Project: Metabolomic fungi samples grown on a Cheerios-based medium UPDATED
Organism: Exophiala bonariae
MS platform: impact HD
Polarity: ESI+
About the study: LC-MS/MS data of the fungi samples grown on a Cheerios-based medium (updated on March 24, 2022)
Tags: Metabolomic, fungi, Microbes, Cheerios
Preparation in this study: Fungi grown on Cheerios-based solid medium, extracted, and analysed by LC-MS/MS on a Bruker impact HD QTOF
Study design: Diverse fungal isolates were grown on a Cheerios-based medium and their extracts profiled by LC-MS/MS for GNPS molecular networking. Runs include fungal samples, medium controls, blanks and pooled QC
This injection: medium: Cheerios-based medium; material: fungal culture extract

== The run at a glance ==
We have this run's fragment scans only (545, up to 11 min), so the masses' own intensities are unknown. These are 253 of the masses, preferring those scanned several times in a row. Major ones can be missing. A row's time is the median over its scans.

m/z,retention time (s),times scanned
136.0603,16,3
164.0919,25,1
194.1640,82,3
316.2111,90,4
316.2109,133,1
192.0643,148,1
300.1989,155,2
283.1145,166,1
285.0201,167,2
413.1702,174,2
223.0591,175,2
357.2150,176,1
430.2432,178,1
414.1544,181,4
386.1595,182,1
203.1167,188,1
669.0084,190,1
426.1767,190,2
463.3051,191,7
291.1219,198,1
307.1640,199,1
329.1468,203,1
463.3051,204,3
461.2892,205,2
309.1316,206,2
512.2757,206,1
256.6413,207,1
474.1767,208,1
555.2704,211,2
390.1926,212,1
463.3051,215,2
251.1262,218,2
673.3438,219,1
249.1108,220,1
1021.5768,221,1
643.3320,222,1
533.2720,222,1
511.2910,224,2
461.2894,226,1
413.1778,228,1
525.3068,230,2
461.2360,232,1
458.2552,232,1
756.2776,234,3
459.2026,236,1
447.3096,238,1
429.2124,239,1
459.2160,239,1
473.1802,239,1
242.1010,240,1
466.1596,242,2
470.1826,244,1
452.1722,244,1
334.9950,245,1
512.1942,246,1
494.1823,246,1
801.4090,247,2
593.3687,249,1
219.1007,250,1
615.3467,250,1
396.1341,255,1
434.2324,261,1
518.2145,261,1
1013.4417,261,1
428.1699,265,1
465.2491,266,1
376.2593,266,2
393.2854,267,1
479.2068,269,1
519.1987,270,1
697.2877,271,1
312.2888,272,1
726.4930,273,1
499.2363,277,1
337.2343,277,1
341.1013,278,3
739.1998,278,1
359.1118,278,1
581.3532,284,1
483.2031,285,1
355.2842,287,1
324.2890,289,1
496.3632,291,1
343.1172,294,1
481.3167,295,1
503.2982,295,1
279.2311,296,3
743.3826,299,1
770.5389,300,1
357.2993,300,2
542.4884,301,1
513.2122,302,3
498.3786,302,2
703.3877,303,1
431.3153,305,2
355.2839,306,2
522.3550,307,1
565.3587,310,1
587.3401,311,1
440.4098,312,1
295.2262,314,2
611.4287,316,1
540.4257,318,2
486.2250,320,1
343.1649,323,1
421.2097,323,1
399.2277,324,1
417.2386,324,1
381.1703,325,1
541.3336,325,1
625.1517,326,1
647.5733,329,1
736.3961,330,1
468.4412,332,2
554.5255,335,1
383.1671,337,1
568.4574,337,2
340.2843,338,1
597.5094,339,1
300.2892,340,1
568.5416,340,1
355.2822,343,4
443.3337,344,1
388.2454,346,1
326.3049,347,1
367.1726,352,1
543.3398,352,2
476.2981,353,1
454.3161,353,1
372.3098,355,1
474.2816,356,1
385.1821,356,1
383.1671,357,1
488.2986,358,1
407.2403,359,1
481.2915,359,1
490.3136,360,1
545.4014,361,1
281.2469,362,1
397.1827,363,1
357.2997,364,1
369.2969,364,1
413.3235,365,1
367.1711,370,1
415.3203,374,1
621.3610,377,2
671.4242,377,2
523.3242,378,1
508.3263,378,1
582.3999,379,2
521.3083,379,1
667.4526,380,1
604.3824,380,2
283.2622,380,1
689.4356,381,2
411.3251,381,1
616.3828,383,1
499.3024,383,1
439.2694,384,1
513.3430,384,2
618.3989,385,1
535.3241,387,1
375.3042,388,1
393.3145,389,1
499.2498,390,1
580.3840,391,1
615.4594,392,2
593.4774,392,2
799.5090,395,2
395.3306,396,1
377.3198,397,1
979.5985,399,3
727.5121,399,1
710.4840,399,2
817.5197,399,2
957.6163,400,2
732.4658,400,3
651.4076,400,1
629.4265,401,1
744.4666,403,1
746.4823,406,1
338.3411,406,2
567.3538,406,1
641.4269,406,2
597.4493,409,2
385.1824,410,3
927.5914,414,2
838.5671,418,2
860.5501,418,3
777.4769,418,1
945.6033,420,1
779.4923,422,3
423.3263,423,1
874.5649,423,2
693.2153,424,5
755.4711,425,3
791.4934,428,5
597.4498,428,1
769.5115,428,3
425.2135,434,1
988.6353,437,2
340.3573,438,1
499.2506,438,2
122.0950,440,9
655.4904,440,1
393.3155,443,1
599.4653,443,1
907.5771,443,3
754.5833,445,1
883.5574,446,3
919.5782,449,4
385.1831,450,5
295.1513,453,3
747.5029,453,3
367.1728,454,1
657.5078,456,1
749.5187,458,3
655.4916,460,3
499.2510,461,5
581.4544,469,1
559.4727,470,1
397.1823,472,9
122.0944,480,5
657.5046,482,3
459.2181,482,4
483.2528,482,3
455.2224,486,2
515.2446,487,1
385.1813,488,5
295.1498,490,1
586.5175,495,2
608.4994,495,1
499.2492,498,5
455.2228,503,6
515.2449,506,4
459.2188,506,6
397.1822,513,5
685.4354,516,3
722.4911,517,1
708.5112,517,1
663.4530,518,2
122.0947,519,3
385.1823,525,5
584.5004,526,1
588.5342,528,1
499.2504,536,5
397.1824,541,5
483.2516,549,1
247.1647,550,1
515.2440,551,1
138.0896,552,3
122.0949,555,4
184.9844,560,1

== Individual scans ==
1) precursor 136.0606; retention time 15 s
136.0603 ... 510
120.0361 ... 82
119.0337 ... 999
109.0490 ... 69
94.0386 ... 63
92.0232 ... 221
Neutral formula C5H5N5 ([M+H]+); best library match Adenine, SMILES Nc1ncnc2[nH]cnc12.
Peaks:
- 136.0603 C5H6N5+ precursor
- 119.0337 C5H3N4+ (NH3 lost)
- 109.0490 C4H5N4+ (HCN lost)
- 94.0386 C4H4N3+ (CH2N2 lost)
- 92.0232 C4H2N3+ (CH4N2 lost)

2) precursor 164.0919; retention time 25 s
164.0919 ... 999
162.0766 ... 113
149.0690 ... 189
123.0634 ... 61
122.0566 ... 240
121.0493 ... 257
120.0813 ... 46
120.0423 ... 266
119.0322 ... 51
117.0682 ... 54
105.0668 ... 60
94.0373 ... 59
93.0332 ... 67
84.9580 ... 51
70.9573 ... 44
[M+H]+ of C7H9N5; best candidate, uncertain: 6-dimethylaminopurine, CN(C)c1ncnc2nc[nH]c12. Likely class: Imidazopyrimidines.
Peaks:
- 164.0919 C7H10N5+ precursor
- 149.0690 C6H7N5+•
- 122.0566 C5H6N4+•
- 121.0493 C5H5N4+ (C2H5N lost)
- 120.0423 C5H4N4+•
Candidates for C7H9N5 [M+H]+, with the chance of each:
- 6-dimethylaminopurine, CN(C)c1ncnc2nc[nH]c12 (0.64)
- none of these (0.36)

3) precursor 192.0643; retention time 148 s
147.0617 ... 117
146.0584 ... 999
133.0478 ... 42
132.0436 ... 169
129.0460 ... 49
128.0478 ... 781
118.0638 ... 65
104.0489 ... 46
(2-oxo-2,3-dihydro-1H-indol-3-yl)acetic acid, C10H9NO3, [M+H]+, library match (level 2). SMILES O=C(O)CC1C(O)=Nc2ccccc21 Ambiguous: 2-oxo-1,2,3,4-tetrahydroquinoline-4-carboxylic acid (O=C1CC(C(=O)O)c2ccccc2N1) fits too. Class: Organoheterocyclic compounds > Indoles and derivatives.
Peaks:
- 146.0584 C9H8NO+ (CH2O2 lost)
- 132.0436 C8H6NO+ (C2H4O2 lost)
- 128.0478 C9H6N+ (CH2O2 + H2O lost)
- 118.0638 C8H8N+ (C2H2O3 lost)
- 104.0489 C7H6N+ (C3H4O3 lost)

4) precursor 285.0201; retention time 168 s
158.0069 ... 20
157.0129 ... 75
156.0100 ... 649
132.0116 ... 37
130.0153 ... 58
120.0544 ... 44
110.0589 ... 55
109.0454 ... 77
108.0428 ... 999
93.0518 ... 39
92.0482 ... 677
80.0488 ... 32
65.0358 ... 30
Neutral formula C10H9ClN4O2S ([M+H]+); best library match Sulfachloropyridazine, SMILES Nc1ccc(S(=O)(=O)Nc2ccc(Cl)nn2)cc1. (Benzenoids / Benzene and substituted derivatives).
Peaks:
- 156.0100 C6H6NO2S+ (piece *S(=O)(=O)c1ccc(N)cc1)
- 130.0153 C4H5ClN3+ (piece *Nc1ccc(Cl)nn1)
- 120.0544 C6H6N3+ (C4H4ClNO2S lost)
- 110.0589 C6H8NO+ (C4H2ClN3OS lost)
- 108.0428 C6H6NO+ (C4H4ClN3OS lost)
- 92.0482 C6H6N+ (piece *c1ccc(N)cc1)
- 80.0488 C5H6N+

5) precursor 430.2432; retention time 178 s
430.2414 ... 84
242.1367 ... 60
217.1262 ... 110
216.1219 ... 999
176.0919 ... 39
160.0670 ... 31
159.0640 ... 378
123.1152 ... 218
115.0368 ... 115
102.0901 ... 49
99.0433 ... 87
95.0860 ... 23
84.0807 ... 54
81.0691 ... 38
Likely COC(=O)CCC(=O)OCCN1C(C)(C)CC(OC(=O)CCC(=O)OC)CC1(C)C (C21H35NO8, [M+H]+).
Peaks:
- 430.2414 C21H36NO8+ precursor
- 242.1367 C12H20NO4+ (C9H16O4 lost)
- 216.1219 C10H18NO4+
- 159.0640 C7H11O4+ (piece *CCOC(=O)CCC(=O)OC)
- 123.1152 C9H15+
- 115.0368 C5H7O3+ (piece *C(=O)CCC(=O)OC)
- 102.0901 C5H12NO+
- 99.0433 C5H7O2+
- 84.0807 C5H10N+ tetrahydropyridinium (piperidine type)
Candidates for C21H35NO8 [M+H]+, with the chance of each:
- COC(=O)CCC(=O)OCCN1C(C)(C)CC(OC(=O)CCC(=O)OC)CC1(C)C (0.78)
- none of these (0.22)

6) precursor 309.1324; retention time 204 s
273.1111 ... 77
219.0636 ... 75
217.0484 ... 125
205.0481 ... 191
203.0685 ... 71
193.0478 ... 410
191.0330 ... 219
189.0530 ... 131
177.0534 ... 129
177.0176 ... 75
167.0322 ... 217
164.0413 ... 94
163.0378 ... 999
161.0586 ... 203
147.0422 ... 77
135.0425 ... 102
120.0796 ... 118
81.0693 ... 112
[M+H]+ of 5,13,15-trihydroxy-9-methyl-10-oxabicyclo[10.4.0]hexadeca-1(12),13,15-triene-3,11-dione (C16H20O6); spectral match. C1CC(O)CC(=O)Cc2cc(O)cc(O)c2C(=O)OC(C)C1. Compound class: Macrolides and analogues.
Peaks:
- 219.0636 C12H11O4+ (C4H10O2 lost)
- 205.0481 C11H9O4+ (C5H12O2 lost)
- 203.0685 C12H11O3+ (C4H10O3 lost)
- 193.0478 C10H9O4+ (C6H12O2 lost)
- 191.0330 C10H7O4+ (C6H14O2 lost)
- 189.0530 C11H9O3+ (C5H12O3 lost)
- 177.0534 C10H9O3+ (C6H12O3 lost)
- 167.0322 C8H7O4+ (C8H14O2 lost)
- 163.0378 C9H7O3+ (C7H14O3 lost)
- 161.0586 C10H9O2+ (C6H12O4 lost)
- 147.0422 C9H7O2+ (C7H14O4 lost)
- 135.0425 C8H7O2+ (C8H14O4 lost)
- 81.0693 C6H9+

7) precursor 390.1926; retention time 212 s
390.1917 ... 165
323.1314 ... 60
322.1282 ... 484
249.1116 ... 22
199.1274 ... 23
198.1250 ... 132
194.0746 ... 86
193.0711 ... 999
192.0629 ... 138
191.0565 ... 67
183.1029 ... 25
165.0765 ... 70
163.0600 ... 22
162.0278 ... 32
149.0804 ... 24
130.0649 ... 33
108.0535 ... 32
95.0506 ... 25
Putatively Roquefortine C (C22H23N5O2, [M+H]+): C=CC(C)(C)C12CC3C(O)=NC(=Cc4cnc[nH]4)C(=O)N3C1Nc1ccccc12. (Organoheterocyclic compounds / Indoles and derivatives).
Peaks:
- 390.1917 C22H24N5O2+ precursor
- 322.1282 C17H16N5O2+ (piece *C12CC3C(O)=NC(=Cc4cnc[nH]4)C(=O)N3C1Nc1ccccc12)
- 198.1250 C14H16N+ (C8H8N4O2 lost)
- 193.0711 C8H9N4O2+ (C14H15N lost)
- 192.0629 C8H8N4O2+•
- 163.0600 C7H7N4O+
- 162.0278 C7H4N3O2+

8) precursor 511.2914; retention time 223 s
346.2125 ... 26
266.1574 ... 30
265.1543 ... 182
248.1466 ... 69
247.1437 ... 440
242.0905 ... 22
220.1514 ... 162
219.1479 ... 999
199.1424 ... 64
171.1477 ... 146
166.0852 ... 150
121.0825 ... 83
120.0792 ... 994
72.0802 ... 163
[M+H]+ of C28H38N4O5; a weak lead is Bilaid A, CC(C)C(NC(=O)C(N)Cc1ccccc1)C(=O)NC(C(=O)NC(Cc1ccccc1)C(=O)O)C(C)C or something close to it.
Peaks:
- 265.1543 C17H19N3+•
- 219.1479 C13H19N2O+
- 199.1424 C10H19N2O2+
- 171.1477 C9H19N2O+
- 166.0852 C9H12NO2+
- 120.0792 C8H10N+
- 72.0802 C4H10N+

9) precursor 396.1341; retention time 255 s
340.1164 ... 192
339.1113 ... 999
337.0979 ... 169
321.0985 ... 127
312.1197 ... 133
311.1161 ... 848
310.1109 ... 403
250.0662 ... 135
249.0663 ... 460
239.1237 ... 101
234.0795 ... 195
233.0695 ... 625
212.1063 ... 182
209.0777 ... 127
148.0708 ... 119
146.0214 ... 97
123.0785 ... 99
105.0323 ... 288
C24H17N3O3, [M+H]+: 6'-methyl-3-phenylspiro[oxirane-2,7'-quinazolino[3,2-a][1,4]benzodiazepine]-5',13'-dione or an isomer (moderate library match). CN1C(=O)c2ccccc2-n2c(nc3ccccc3c2=O)C12OC2c1ccccc1. Compound class: Organoheterocyclic compounds / Pyrimidodiazepines.
Peaks:
- 339.1113 C22H15N2O2+ (C2H3NO lost)
- 321.0985 C22H13N2O+ (C2H5NO2 lost)
- 311.1161 C21H15N2O+ (C3H3NO2 lost)
- 233.0695 C15H9N2O+ (C9H9NO2 lost)
- 105.0323 C7H5O+

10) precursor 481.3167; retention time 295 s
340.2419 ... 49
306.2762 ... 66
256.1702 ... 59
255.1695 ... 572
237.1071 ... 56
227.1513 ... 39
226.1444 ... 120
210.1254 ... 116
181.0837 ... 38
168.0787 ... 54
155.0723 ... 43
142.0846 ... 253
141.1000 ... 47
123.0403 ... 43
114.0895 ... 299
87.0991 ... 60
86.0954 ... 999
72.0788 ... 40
[M+H]+ of C28H40N4O3; a weak lead is Terpeptin, CC(=O)NC(C(=O)N(C)C(C(=O)NC=Cc1c(CC=C(C)C)[nH]c2ccccc12)C(C)C)C(C)C or something close to it.
Peaks:
- 306.2762 C20H36NO+ (C8H5N3O2 lost)
- 255.1695 C16H21N3+•
- 226.1444 C15H18N2+•
- 210.1254 C15H16N+
- 168.0787 C12H10N+
- 142.0846 C7H12NO2+
- 141.1000 C7H13N2O+
- 114.0895 C6H12NO+
- 86.0954 C5H12N+

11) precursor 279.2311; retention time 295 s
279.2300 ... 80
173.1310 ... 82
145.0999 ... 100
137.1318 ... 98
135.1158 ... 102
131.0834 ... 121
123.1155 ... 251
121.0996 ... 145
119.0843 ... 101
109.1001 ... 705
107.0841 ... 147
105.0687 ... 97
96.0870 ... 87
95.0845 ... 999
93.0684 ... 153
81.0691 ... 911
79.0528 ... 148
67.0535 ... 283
FA 18:3, C18H30O2, [M+H]+ (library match).
Peaks:
- 279.2300 C18H31O2+ precursor
- 145.0999 C11H13+
- 137.1318 C10H17+ (C8H14O2 lost)
- 135.1158 C10H15+ (C8H16O2 lost)
- 131.0834 C10H11+
- 123.1155 C9H15+ (C9H16O2 lost)
- 121.0996 C9H13+ (C9H18O2 lost)
- 119.0843 C9H11+ (C9H20O2 lost)
- 109.1001 C8H13+ (C10H18O2 lost)
- 107.0841 C8H11+ (C10H20O2 lost)
- 105.0687 C8H9+ (C10H22O2 lost)
- 95.0845 C7H11+ (C11H20O2 lost)
- 93.0684 C7H9+ (C11H22O2 lost)
- 81.0691 C6H9+ (C12H22O2 lost)
- 79.0528 C6H7+
- 67.0535 C5H7+

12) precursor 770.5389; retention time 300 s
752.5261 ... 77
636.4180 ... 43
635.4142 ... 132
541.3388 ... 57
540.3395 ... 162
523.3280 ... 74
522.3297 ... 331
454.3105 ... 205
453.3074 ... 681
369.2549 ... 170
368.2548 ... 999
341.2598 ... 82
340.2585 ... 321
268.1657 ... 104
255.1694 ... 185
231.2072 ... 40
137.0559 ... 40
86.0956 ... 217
[M+H]+ of C38H71N7O9; a weak lead is CCCCCCCC(=O)NCC(=O)NC(C)C(=O)NC(CC(C)C)C(=O)NC(C)(C)C(=O)NC(CO)C(=O)NC(C(=O)NC(CO)CC(C)C)C(C)CC or something close to it.
Peaks:
- 635.4142 C28H57N7O9+•
- 523.3280 C23H47N4O9+
- 368.2548 C24H34NO2+
- 255.1694 C16H21N3+•
- 231.2072 C17H27+
- 86.0956 C5H12N+
Candidates for C38H71N7O9 [M+H]+, with the chance of each:
- CCCCCCCC(=O)NCC(=O)NC(C)C(=O)NC(CC(C)C)C(=O)NC(C)(C)C(=O)NC(CO)C(=O)NC(C(=O)NC(CO)CC(C)C)C(C)CC (0.23)
- none of these (0.77)

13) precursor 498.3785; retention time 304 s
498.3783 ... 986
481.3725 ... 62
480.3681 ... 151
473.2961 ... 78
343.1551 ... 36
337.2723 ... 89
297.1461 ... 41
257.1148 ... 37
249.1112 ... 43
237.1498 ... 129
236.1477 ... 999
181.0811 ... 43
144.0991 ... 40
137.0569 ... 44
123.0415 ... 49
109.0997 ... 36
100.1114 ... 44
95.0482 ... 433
Fragments are those of a lyso-DGTS or lyso-DGTA betaine lipid. Mass fits LDGTS 18:2, C28H51NO6, as [M+H]+.
Peaks:
- 498.3783 C28H52NO6+ precursor
- 337.2723 C21H37O3+ (C7H15NO3 lost)
- 236.1477 C10H22NO5+
- 100.1114 C6H14N+
- 95.0482 C6H7O+

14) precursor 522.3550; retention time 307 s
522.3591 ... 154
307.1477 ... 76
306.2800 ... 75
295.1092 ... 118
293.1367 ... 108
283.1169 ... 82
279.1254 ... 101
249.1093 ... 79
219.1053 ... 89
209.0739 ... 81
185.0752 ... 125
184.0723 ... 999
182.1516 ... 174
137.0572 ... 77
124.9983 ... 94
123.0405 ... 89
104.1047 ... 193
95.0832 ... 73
Level 3: LPC 18:1 | C26H52NO7P | [M+H]+. The chain is known only by its carbons and double bonds.
Peaks:
- 249.1093 C14H17O4+
- 184.0723 C5H15NO4P+
- 182.1516 C11H20NO+
- 124.9983 C2H6O4P+

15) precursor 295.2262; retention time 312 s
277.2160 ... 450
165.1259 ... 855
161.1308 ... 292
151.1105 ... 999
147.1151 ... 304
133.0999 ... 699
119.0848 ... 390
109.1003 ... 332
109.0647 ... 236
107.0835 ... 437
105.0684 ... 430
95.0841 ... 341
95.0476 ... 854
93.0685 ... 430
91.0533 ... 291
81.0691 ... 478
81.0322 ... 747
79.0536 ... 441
Likely the lipid FA 18:3;O (C18H30O3, [M+H]+).
Peaks:
- 165.1259 C11H17O+ (C7H14O2 lost)
- 161.1308 C12H17+ (C6H14O3 lost)
- 151.1105 C10H15O+ (C8H16O2 lost)
- 147.1151 C11H15+ (C7H16O3 lost)
- 133.0999 C10H13+ (C8H18O3 lost)
- 119.0848 C9H11+ (C9H20O3 lost)
- 109.1003 C8H13+ (C10H18O3 lost)
- 107.0835 C8H11+ (C10H20O3 lost)
- 105.0684 C8H9+ (C10H22O3 lost)
- 95.0841 C7H11+
- 95.0476 C6H7O+
- 93.0685 C7H9+
- 91.0533 C7H7+
- 81.0691 C6H9+
- 81.0322 C5H5O+
- 79.0536 C6H7+

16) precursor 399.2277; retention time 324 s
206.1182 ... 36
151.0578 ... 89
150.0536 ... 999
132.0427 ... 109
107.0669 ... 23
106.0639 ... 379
[M+H]+ of C23H30N2O4; a weak lead is CCCCOC(=O)Nc1ccc(Cc2ccc(NC(=O)OCCCC)cc2)cc1 or something close to it. Likely class: Benzene and substituted derivatives.
Peaks:
- 150.0536 C8H8NO2+
- 132.0427 C8H6NO+
- 106.0639 C7H8N+
Candidates for C23H30N2O4 [M+H]+, with the chance of each:
- CCCCOC(=O)Nc1ccc(Cc2ccc(NC(=O)OCCCC)cc2)cc1 (0.20)
- CC(C)COC(=O)Nc1ccc(Cc2ccc(NC(=O)OCC(C)C)cc2)cc1 (0.19)
- none of these (0.61)

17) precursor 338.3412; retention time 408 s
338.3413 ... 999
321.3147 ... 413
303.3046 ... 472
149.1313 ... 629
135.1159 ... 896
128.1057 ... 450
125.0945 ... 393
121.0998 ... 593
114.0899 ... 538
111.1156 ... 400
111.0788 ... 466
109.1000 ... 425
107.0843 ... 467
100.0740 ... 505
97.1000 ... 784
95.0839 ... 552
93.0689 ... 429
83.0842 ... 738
[M+H]+ of FA 22:1 amide, C22H43NO; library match, given at the level the spectrum supports.
Peaks:
- 338.3413 C22H44NO+ precursor
- 149.1313 C11H17+
- 135.1159 C10H15+
- 128.1057 C7H14NO+
- 125.0945 C8H13O+
- 121.0998 C9H13+
- 114.0899 C6H12NO+
- 111.1156 C8H15+
- 111.0788 C7H11O+
- 109.1000 C8H13+
- 107.0843 C8H11+
- 100.0740 C5H10NO+
- 97.1000 C7H13+
- 95.0839 C7H11+
- 93.0689 C7H9+
- 83.0842 C6H11+

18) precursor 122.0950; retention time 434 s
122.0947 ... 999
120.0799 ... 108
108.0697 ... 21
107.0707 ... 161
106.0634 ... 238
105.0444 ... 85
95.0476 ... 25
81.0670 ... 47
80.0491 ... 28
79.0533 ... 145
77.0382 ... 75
Likely formula C8H11N ([M+H]+, ion C8H12N+).
Peaks:
- 122.0947 C8H12N+ precursor
- 106.0634 C7H8N+ (CH4 lost)
- 80.0491 C5H6N+ (C3H6 lost)
- 79.0533 C6H7+ (C2H5N lost)
- 77.0382 C6H5+ (C2H7N lost)
Candidates for C8H11N [M+H]+, with the chance of each:
- 2,4,6-Trimethylpyridine, Cc1cc(C)nc(C)c1 (0.21)
- 3,5-Xylidine, Cc1cc(C)cc(N)c1 (0.04)
- 2,3-Xylidine, Cc1cccc(N)c1C (0.03)
- 2,4-Dimethylaniline, Cc1ccc(N)c(C)c1 (0.03)
- none of these (0.69)

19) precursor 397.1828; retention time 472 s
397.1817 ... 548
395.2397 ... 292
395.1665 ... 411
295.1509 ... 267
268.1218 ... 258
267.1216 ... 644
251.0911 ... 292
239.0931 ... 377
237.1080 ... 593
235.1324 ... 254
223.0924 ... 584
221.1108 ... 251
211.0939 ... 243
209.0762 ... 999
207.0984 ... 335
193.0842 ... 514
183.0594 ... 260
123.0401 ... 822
Likely formula C18H30O8 ([M+Na]+, ion C18H30NaO8+). This scan alone may not settle the call.
Peaks:
- 397.1817 C18H30NaO8+ precursor
- 295.1509 C16H23O5+
- 267.1216 C14H19O5+
- 237.1080 C11H18NaO4+ (C7H12O4 lost)
- 223.0924 C10H16NaO4+ (C8H14O4 lost)
- 211.0939 C11H15O4+ (C7H15NaO4 lost)
- 207.0984 C12H15O3+
- 193.0842 C11H13O3+

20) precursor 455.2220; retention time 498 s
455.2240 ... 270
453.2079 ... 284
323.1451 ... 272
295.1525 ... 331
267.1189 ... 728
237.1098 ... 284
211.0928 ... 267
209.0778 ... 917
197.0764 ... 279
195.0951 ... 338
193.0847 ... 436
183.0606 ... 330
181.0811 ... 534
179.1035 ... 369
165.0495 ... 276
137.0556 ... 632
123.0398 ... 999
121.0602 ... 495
Likely formula C21H36O9 ([M+Na]+, ion C21H36NaO9+).
Peaks:
- 455.2240 C21H36NaO9+ precursor
- 323.1451 C15H24NaO6+ (C6H12O3 lost)
- 295.1525 C16H23O5+
- 237.1098 C13H17O4+
- 211.0928 C9H16NaO4+
- 197.0764 C8H14NaO4+
- 193.0847 C11H13O3+
- 183.0606 C7H12NaO4+
- 179.1035 C9H16NaO2+
- 121.0602 C6H10NaO+

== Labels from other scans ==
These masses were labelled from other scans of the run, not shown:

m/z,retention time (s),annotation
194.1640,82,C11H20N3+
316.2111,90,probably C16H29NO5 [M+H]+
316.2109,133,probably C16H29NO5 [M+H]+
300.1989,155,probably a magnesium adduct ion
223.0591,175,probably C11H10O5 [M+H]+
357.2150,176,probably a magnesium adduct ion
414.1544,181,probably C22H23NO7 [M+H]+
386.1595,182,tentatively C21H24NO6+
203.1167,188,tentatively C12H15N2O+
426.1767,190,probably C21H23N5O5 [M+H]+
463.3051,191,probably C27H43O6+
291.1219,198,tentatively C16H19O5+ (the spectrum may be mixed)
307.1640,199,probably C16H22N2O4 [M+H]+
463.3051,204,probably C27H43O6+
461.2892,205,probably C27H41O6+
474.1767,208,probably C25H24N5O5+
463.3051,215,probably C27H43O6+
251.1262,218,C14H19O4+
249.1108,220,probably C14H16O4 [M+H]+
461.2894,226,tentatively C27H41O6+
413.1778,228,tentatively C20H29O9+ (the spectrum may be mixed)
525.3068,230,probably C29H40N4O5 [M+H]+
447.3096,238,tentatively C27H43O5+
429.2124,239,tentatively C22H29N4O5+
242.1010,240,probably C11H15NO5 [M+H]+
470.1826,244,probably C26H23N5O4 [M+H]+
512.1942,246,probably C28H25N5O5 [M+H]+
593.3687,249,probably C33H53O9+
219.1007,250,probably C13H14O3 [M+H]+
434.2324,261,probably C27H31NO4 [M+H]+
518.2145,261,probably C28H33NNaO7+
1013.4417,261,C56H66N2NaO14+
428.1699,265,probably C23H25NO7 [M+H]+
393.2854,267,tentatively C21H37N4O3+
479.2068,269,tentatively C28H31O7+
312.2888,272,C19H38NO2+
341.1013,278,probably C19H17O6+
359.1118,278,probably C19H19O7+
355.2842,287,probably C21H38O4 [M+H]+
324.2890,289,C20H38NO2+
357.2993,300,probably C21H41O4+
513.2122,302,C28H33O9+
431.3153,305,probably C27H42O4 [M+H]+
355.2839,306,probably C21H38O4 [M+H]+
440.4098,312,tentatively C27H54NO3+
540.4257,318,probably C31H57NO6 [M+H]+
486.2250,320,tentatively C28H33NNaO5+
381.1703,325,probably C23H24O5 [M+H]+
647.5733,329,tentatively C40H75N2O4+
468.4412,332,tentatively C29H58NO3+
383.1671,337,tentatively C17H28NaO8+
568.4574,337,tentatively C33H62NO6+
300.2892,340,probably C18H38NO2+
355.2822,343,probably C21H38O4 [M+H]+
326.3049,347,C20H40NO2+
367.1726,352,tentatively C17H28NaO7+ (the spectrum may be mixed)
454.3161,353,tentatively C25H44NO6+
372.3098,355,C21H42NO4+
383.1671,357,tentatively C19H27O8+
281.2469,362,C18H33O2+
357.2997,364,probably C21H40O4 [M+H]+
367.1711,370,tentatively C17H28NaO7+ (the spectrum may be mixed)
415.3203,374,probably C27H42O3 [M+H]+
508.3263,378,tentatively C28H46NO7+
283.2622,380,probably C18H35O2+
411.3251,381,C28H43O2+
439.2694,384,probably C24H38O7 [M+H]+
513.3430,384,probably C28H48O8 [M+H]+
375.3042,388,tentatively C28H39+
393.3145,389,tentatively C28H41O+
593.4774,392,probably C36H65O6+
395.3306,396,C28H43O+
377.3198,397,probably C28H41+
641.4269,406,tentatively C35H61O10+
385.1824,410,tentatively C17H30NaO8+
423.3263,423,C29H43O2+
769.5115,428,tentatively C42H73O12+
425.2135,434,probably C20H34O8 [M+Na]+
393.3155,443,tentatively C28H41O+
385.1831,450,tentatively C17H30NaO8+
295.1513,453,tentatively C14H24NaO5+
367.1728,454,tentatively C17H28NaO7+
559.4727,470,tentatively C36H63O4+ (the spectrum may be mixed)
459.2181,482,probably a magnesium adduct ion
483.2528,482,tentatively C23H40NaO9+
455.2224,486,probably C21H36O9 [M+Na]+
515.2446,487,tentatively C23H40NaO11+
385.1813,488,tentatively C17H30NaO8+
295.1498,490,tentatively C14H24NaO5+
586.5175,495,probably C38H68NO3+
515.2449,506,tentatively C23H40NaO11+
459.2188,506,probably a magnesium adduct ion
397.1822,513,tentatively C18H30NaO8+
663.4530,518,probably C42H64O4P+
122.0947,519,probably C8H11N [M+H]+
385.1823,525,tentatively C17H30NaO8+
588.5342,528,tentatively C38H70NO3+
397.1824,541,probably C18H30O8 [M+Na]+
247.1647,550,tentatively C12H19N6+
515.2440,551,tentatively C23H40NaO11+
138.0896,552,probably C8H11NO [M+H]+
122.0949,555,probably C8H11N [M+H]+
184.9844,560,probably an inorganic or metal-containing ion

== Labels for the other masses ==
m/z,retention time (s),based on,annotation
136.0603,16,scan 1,"putatively Adenine, C5H5N5 [M+H]+"
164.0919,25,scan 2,"tentatively 6-dimethylaminopurine, C7H9N5 [M+H]+"
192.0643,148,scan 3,"putatively (2-oxo-2,3-dihydro-1H-indol-3-yl)acetic acid or an isomer, C10H9NO3 [M+H]+"
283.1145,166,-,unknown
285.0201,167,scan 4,"putatively Sulfachloropyridazine, C10H9ClN4O2S [M+H]+, often an added standard"
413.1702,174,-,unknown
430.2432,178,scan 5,"likely COC(=O)CCC(=O)OCCN1C(C)(C)CC(OC(=O)CCC(=O)OC)CC1(C)C, C21H35NO8 [M+H]+, usually a lab contaminant"
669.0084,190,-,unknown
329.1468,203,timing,probably [M+Na]+ of the molecule that gives 307.1640 (C16H22N2O4)
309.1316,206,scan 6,"putatively 5,13,15-trihydroxy-9-methyl-10-oxabicyclo[10.4.0]hexadeca-1(12),13,15-triene-3,11-dione, C16H20O6 [M+H]+"
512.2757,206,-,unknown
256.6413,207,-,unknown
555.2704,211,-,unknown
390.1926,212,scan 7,"putatively Roquefortine C, C22H23N5O2 [M+H]+"
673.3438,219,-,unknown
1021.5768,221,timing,probably [2M+H]+ of the molecule that gives 511.2910 (tentatively Bilaid A or an isomer)
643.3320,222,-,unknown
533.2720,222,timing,probably [M+Na]+ of the molecule that gives 511.2910 (tentatively Bilaid A or an isomer)
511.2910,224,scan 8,"tentatively Bilaid A or an isomer, C28H38N4O5 [M+H]+"
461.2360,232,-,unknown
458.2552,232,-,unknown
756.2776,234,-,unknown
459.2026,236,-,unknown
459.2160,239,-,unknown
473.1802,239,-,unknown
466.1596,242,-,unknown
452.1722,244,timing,probably [M+H-H2O]+ of the molecule that gives 470.1826 (C26H23N5O4)
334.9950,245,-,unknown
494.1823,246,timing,probably [M+H-H2O]+ of the molecule that gives 512.1942 (C28H25N5O5)
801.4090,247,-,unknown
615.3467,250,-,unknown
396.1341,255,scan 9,"tentatively 6'-methyl-3-phenylspiro[oxirane-2,7'-quinazolino[3,2-a][1,4]benzodiazepine]-5',13'-dione or an isomer, C24H17N3O3 [M+H]+"
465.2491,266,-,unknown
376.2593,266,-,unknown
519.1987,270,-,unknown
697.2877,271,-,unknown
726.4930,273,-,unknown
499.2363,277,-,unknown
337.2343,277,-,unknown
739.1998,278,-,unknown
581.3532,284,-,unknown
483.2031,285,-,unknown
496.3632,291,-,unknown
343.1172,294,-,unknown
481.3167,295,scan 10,"tentatively Terpeptin or an isomer, C28H40N4O3 [M+H]+"
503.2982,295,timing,probably [M+Na]+ of the molecule that gives 481.3167 (tentatively Terpeptin or an isomer)
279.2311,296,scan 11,"putatively FA 18:3, C18H30O2 [M+H]+"
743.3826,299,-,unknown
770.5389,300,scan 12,"tentatively CCCCCCCC(=O)NCC(=O)NC(C)C(=O)NC(CC(C)C)C(=O)NC(C)(C)C(=O)NC(CO)C(=O)NC(C(=O)NC(CO)CC(C)C)C(C)CC or an isomer, C38H71N7O9 [M+H]+"
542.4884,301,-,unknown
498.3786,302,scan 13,"LDGTS 18:2, C28H51NO6 [M+H]+"
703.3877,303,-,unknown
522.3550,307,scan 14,"LPC 18:1, C26H52NO7P [M+H]+"
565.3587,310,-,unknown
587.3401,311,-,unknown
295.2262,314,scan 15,"likely FA 18:3;O, C18H30O3 [M+H]+"
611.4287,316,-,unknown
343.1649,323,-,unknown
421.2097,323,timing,"probably [M+Na]+ of the molecule that gives 399.2277 (tentatively CCCCOC(=O)Nc1ccc(Cc2ccc(NC(=O)OCCCC)cc2)cc1 or an isomer), usually a lab contaminant"
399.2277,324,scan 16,"tentatively CCCCOC(=O)Nc1ccc(Cc2ccc(NC(=O)OCCCC)cc2)cc1 or an isomer, C23H30N2O4 [M+H]+, usually a lab contaminant"
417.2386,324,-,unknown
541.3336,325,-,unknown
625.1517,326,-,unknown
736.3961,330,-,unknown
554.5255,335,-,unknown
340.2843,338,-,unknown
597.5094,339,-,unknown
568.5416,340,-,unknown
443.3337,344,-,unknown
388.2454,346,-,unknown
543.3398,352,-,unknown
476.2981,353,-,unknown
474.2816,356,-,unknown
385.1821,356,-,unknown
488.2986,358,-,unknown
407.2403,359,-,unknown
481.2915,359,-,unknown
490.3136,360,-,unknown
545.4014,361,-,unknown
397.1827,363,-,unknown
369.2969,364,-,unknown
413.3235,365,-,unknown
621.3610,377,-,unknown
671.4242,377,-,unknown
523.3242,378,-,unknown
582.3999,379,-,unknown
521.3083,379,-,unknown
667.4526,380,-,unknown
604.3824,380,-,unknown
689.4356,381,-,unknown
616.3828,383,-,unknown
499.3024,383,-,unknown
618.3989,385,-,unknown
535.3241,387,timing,probably [M+Na]+ of the molecule that gives 513.3430 (C28H48O8)
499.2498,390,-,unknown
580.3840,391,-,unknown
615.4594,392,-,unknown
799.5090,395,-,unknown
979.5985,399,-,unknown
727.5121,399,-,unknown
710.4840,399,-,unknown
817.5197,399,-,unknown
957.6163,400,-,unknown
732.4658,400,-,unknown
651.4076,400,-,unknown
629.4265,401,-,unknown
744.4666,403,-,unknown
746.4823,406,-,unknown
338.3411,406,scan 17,"putatively FA 22:1 amide, C22H43NO [M+H]+, usually a lab contaminant"
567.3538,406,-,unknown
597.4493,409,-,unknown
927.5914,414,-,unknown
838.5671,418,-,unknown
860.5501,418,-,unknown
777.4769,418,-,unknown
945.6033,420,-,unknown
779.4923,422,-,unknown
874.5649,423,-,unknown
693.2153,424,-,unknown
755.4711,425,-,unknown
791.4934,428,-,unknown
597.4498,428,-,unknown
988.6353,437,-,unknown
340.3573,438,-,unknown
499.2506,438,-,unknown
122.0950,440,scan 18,probably C8H11N [M+H]+
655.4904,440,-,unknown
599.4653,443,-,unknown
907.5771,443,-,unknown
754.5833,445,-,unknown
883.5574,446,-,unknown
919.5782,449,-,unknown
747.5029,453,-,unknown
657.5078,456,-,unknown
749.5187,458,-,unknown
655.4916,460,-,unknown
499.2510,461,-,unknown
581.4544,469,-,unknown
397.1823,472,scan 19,probably C18H30O8 [M+Na]+
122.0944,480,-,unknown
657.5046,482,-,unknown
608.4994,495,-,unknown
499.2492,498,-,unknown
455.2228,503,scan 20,probably C21H36O9 [M+Na]+
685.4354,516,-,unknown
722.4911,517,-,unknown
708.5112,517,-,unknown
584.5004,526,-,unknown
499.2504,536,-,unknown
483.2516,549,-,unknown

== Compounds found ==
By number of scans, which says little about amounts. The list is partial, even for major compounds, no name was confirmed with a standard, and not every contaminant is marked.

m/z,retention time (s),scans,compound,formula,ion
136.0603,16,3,putatively Adenine,C5H5N5,[M+H]+
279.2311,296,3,putatively FA 18:3,C18H30O2,[M+H]+
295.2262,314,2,likely FA 18:3;O,C18H30O3,[M+H]+
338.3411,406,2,"putatively FA 22:1 amide, usually a lab contaminant",C22H43NO,[M+H]+
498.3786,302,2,LDGTS 18:2,C28H51NO6,[M+H]+
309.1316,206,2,"putatively 5,13,15-trihydroxy-9-methyl-10-oxabicyclo[10.4.0]hexadeca-1(12),13,15-triene-3,11-dione",C16H20O6,[M+H]+
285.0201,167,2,"putatively Sulfachloropyridazine, often an added standard",C10H9ClN4O2S,[M+H]+
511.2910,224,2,tentatively Bilaid A or an isomer,C28H38N4O5,[M+H]+
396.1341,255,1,"tentatively 6'-methyl-3-phenylspiro[oxirane-2,7'-quinazolino[3,2-a][1,4]benzodiazepine]-5',13'-dione or an isomer",C24H17N3O3,[M+H]+
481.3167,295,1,tentatively Terpeptin or an isomer,C28H40N4O3,[M+H]+
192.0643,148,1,"putatively (2-oxo-2,3-dihydro-1H-indol-3-yl)acetic acid or an isomer",C10H9NO3,[M+H]+
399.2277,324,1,"tentatively CCCCOC(=O)Nc1ccc(Cc2ccc(NC(=O)OCCCC)cc2)cc1 or an isomer, usually a lab contaminant",C23H30N2O4,[M+H]+
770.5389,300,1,tentatively CCCCCCCC(=O)NCC(=O)NC(C)C(=O)NC(CC(C)C)C(=O)NC(C)(C)C(=O)NC(CO)C(=O)NC(C(=O)NC(CO)CC(C)C)C(C)CC or an isomer,C38H71N7O9,[M+H]+
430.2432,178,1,"likely COC(=O)CCC(=O)OCCN1C(C)(C)CC(OC(=O)CCC(=O)OC)CC1(C)C, usually a lab contaminant",C21H35NO8,[M+H]+
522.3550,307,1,LPC 18:1,C26H52NO7P,[M+H]+
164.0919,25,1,tentatively 6-dimethylaminopurine,C7H9N5,[M+H]+
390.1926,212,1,putatively Roquefortine C,C22H23N5O2,[M+H]+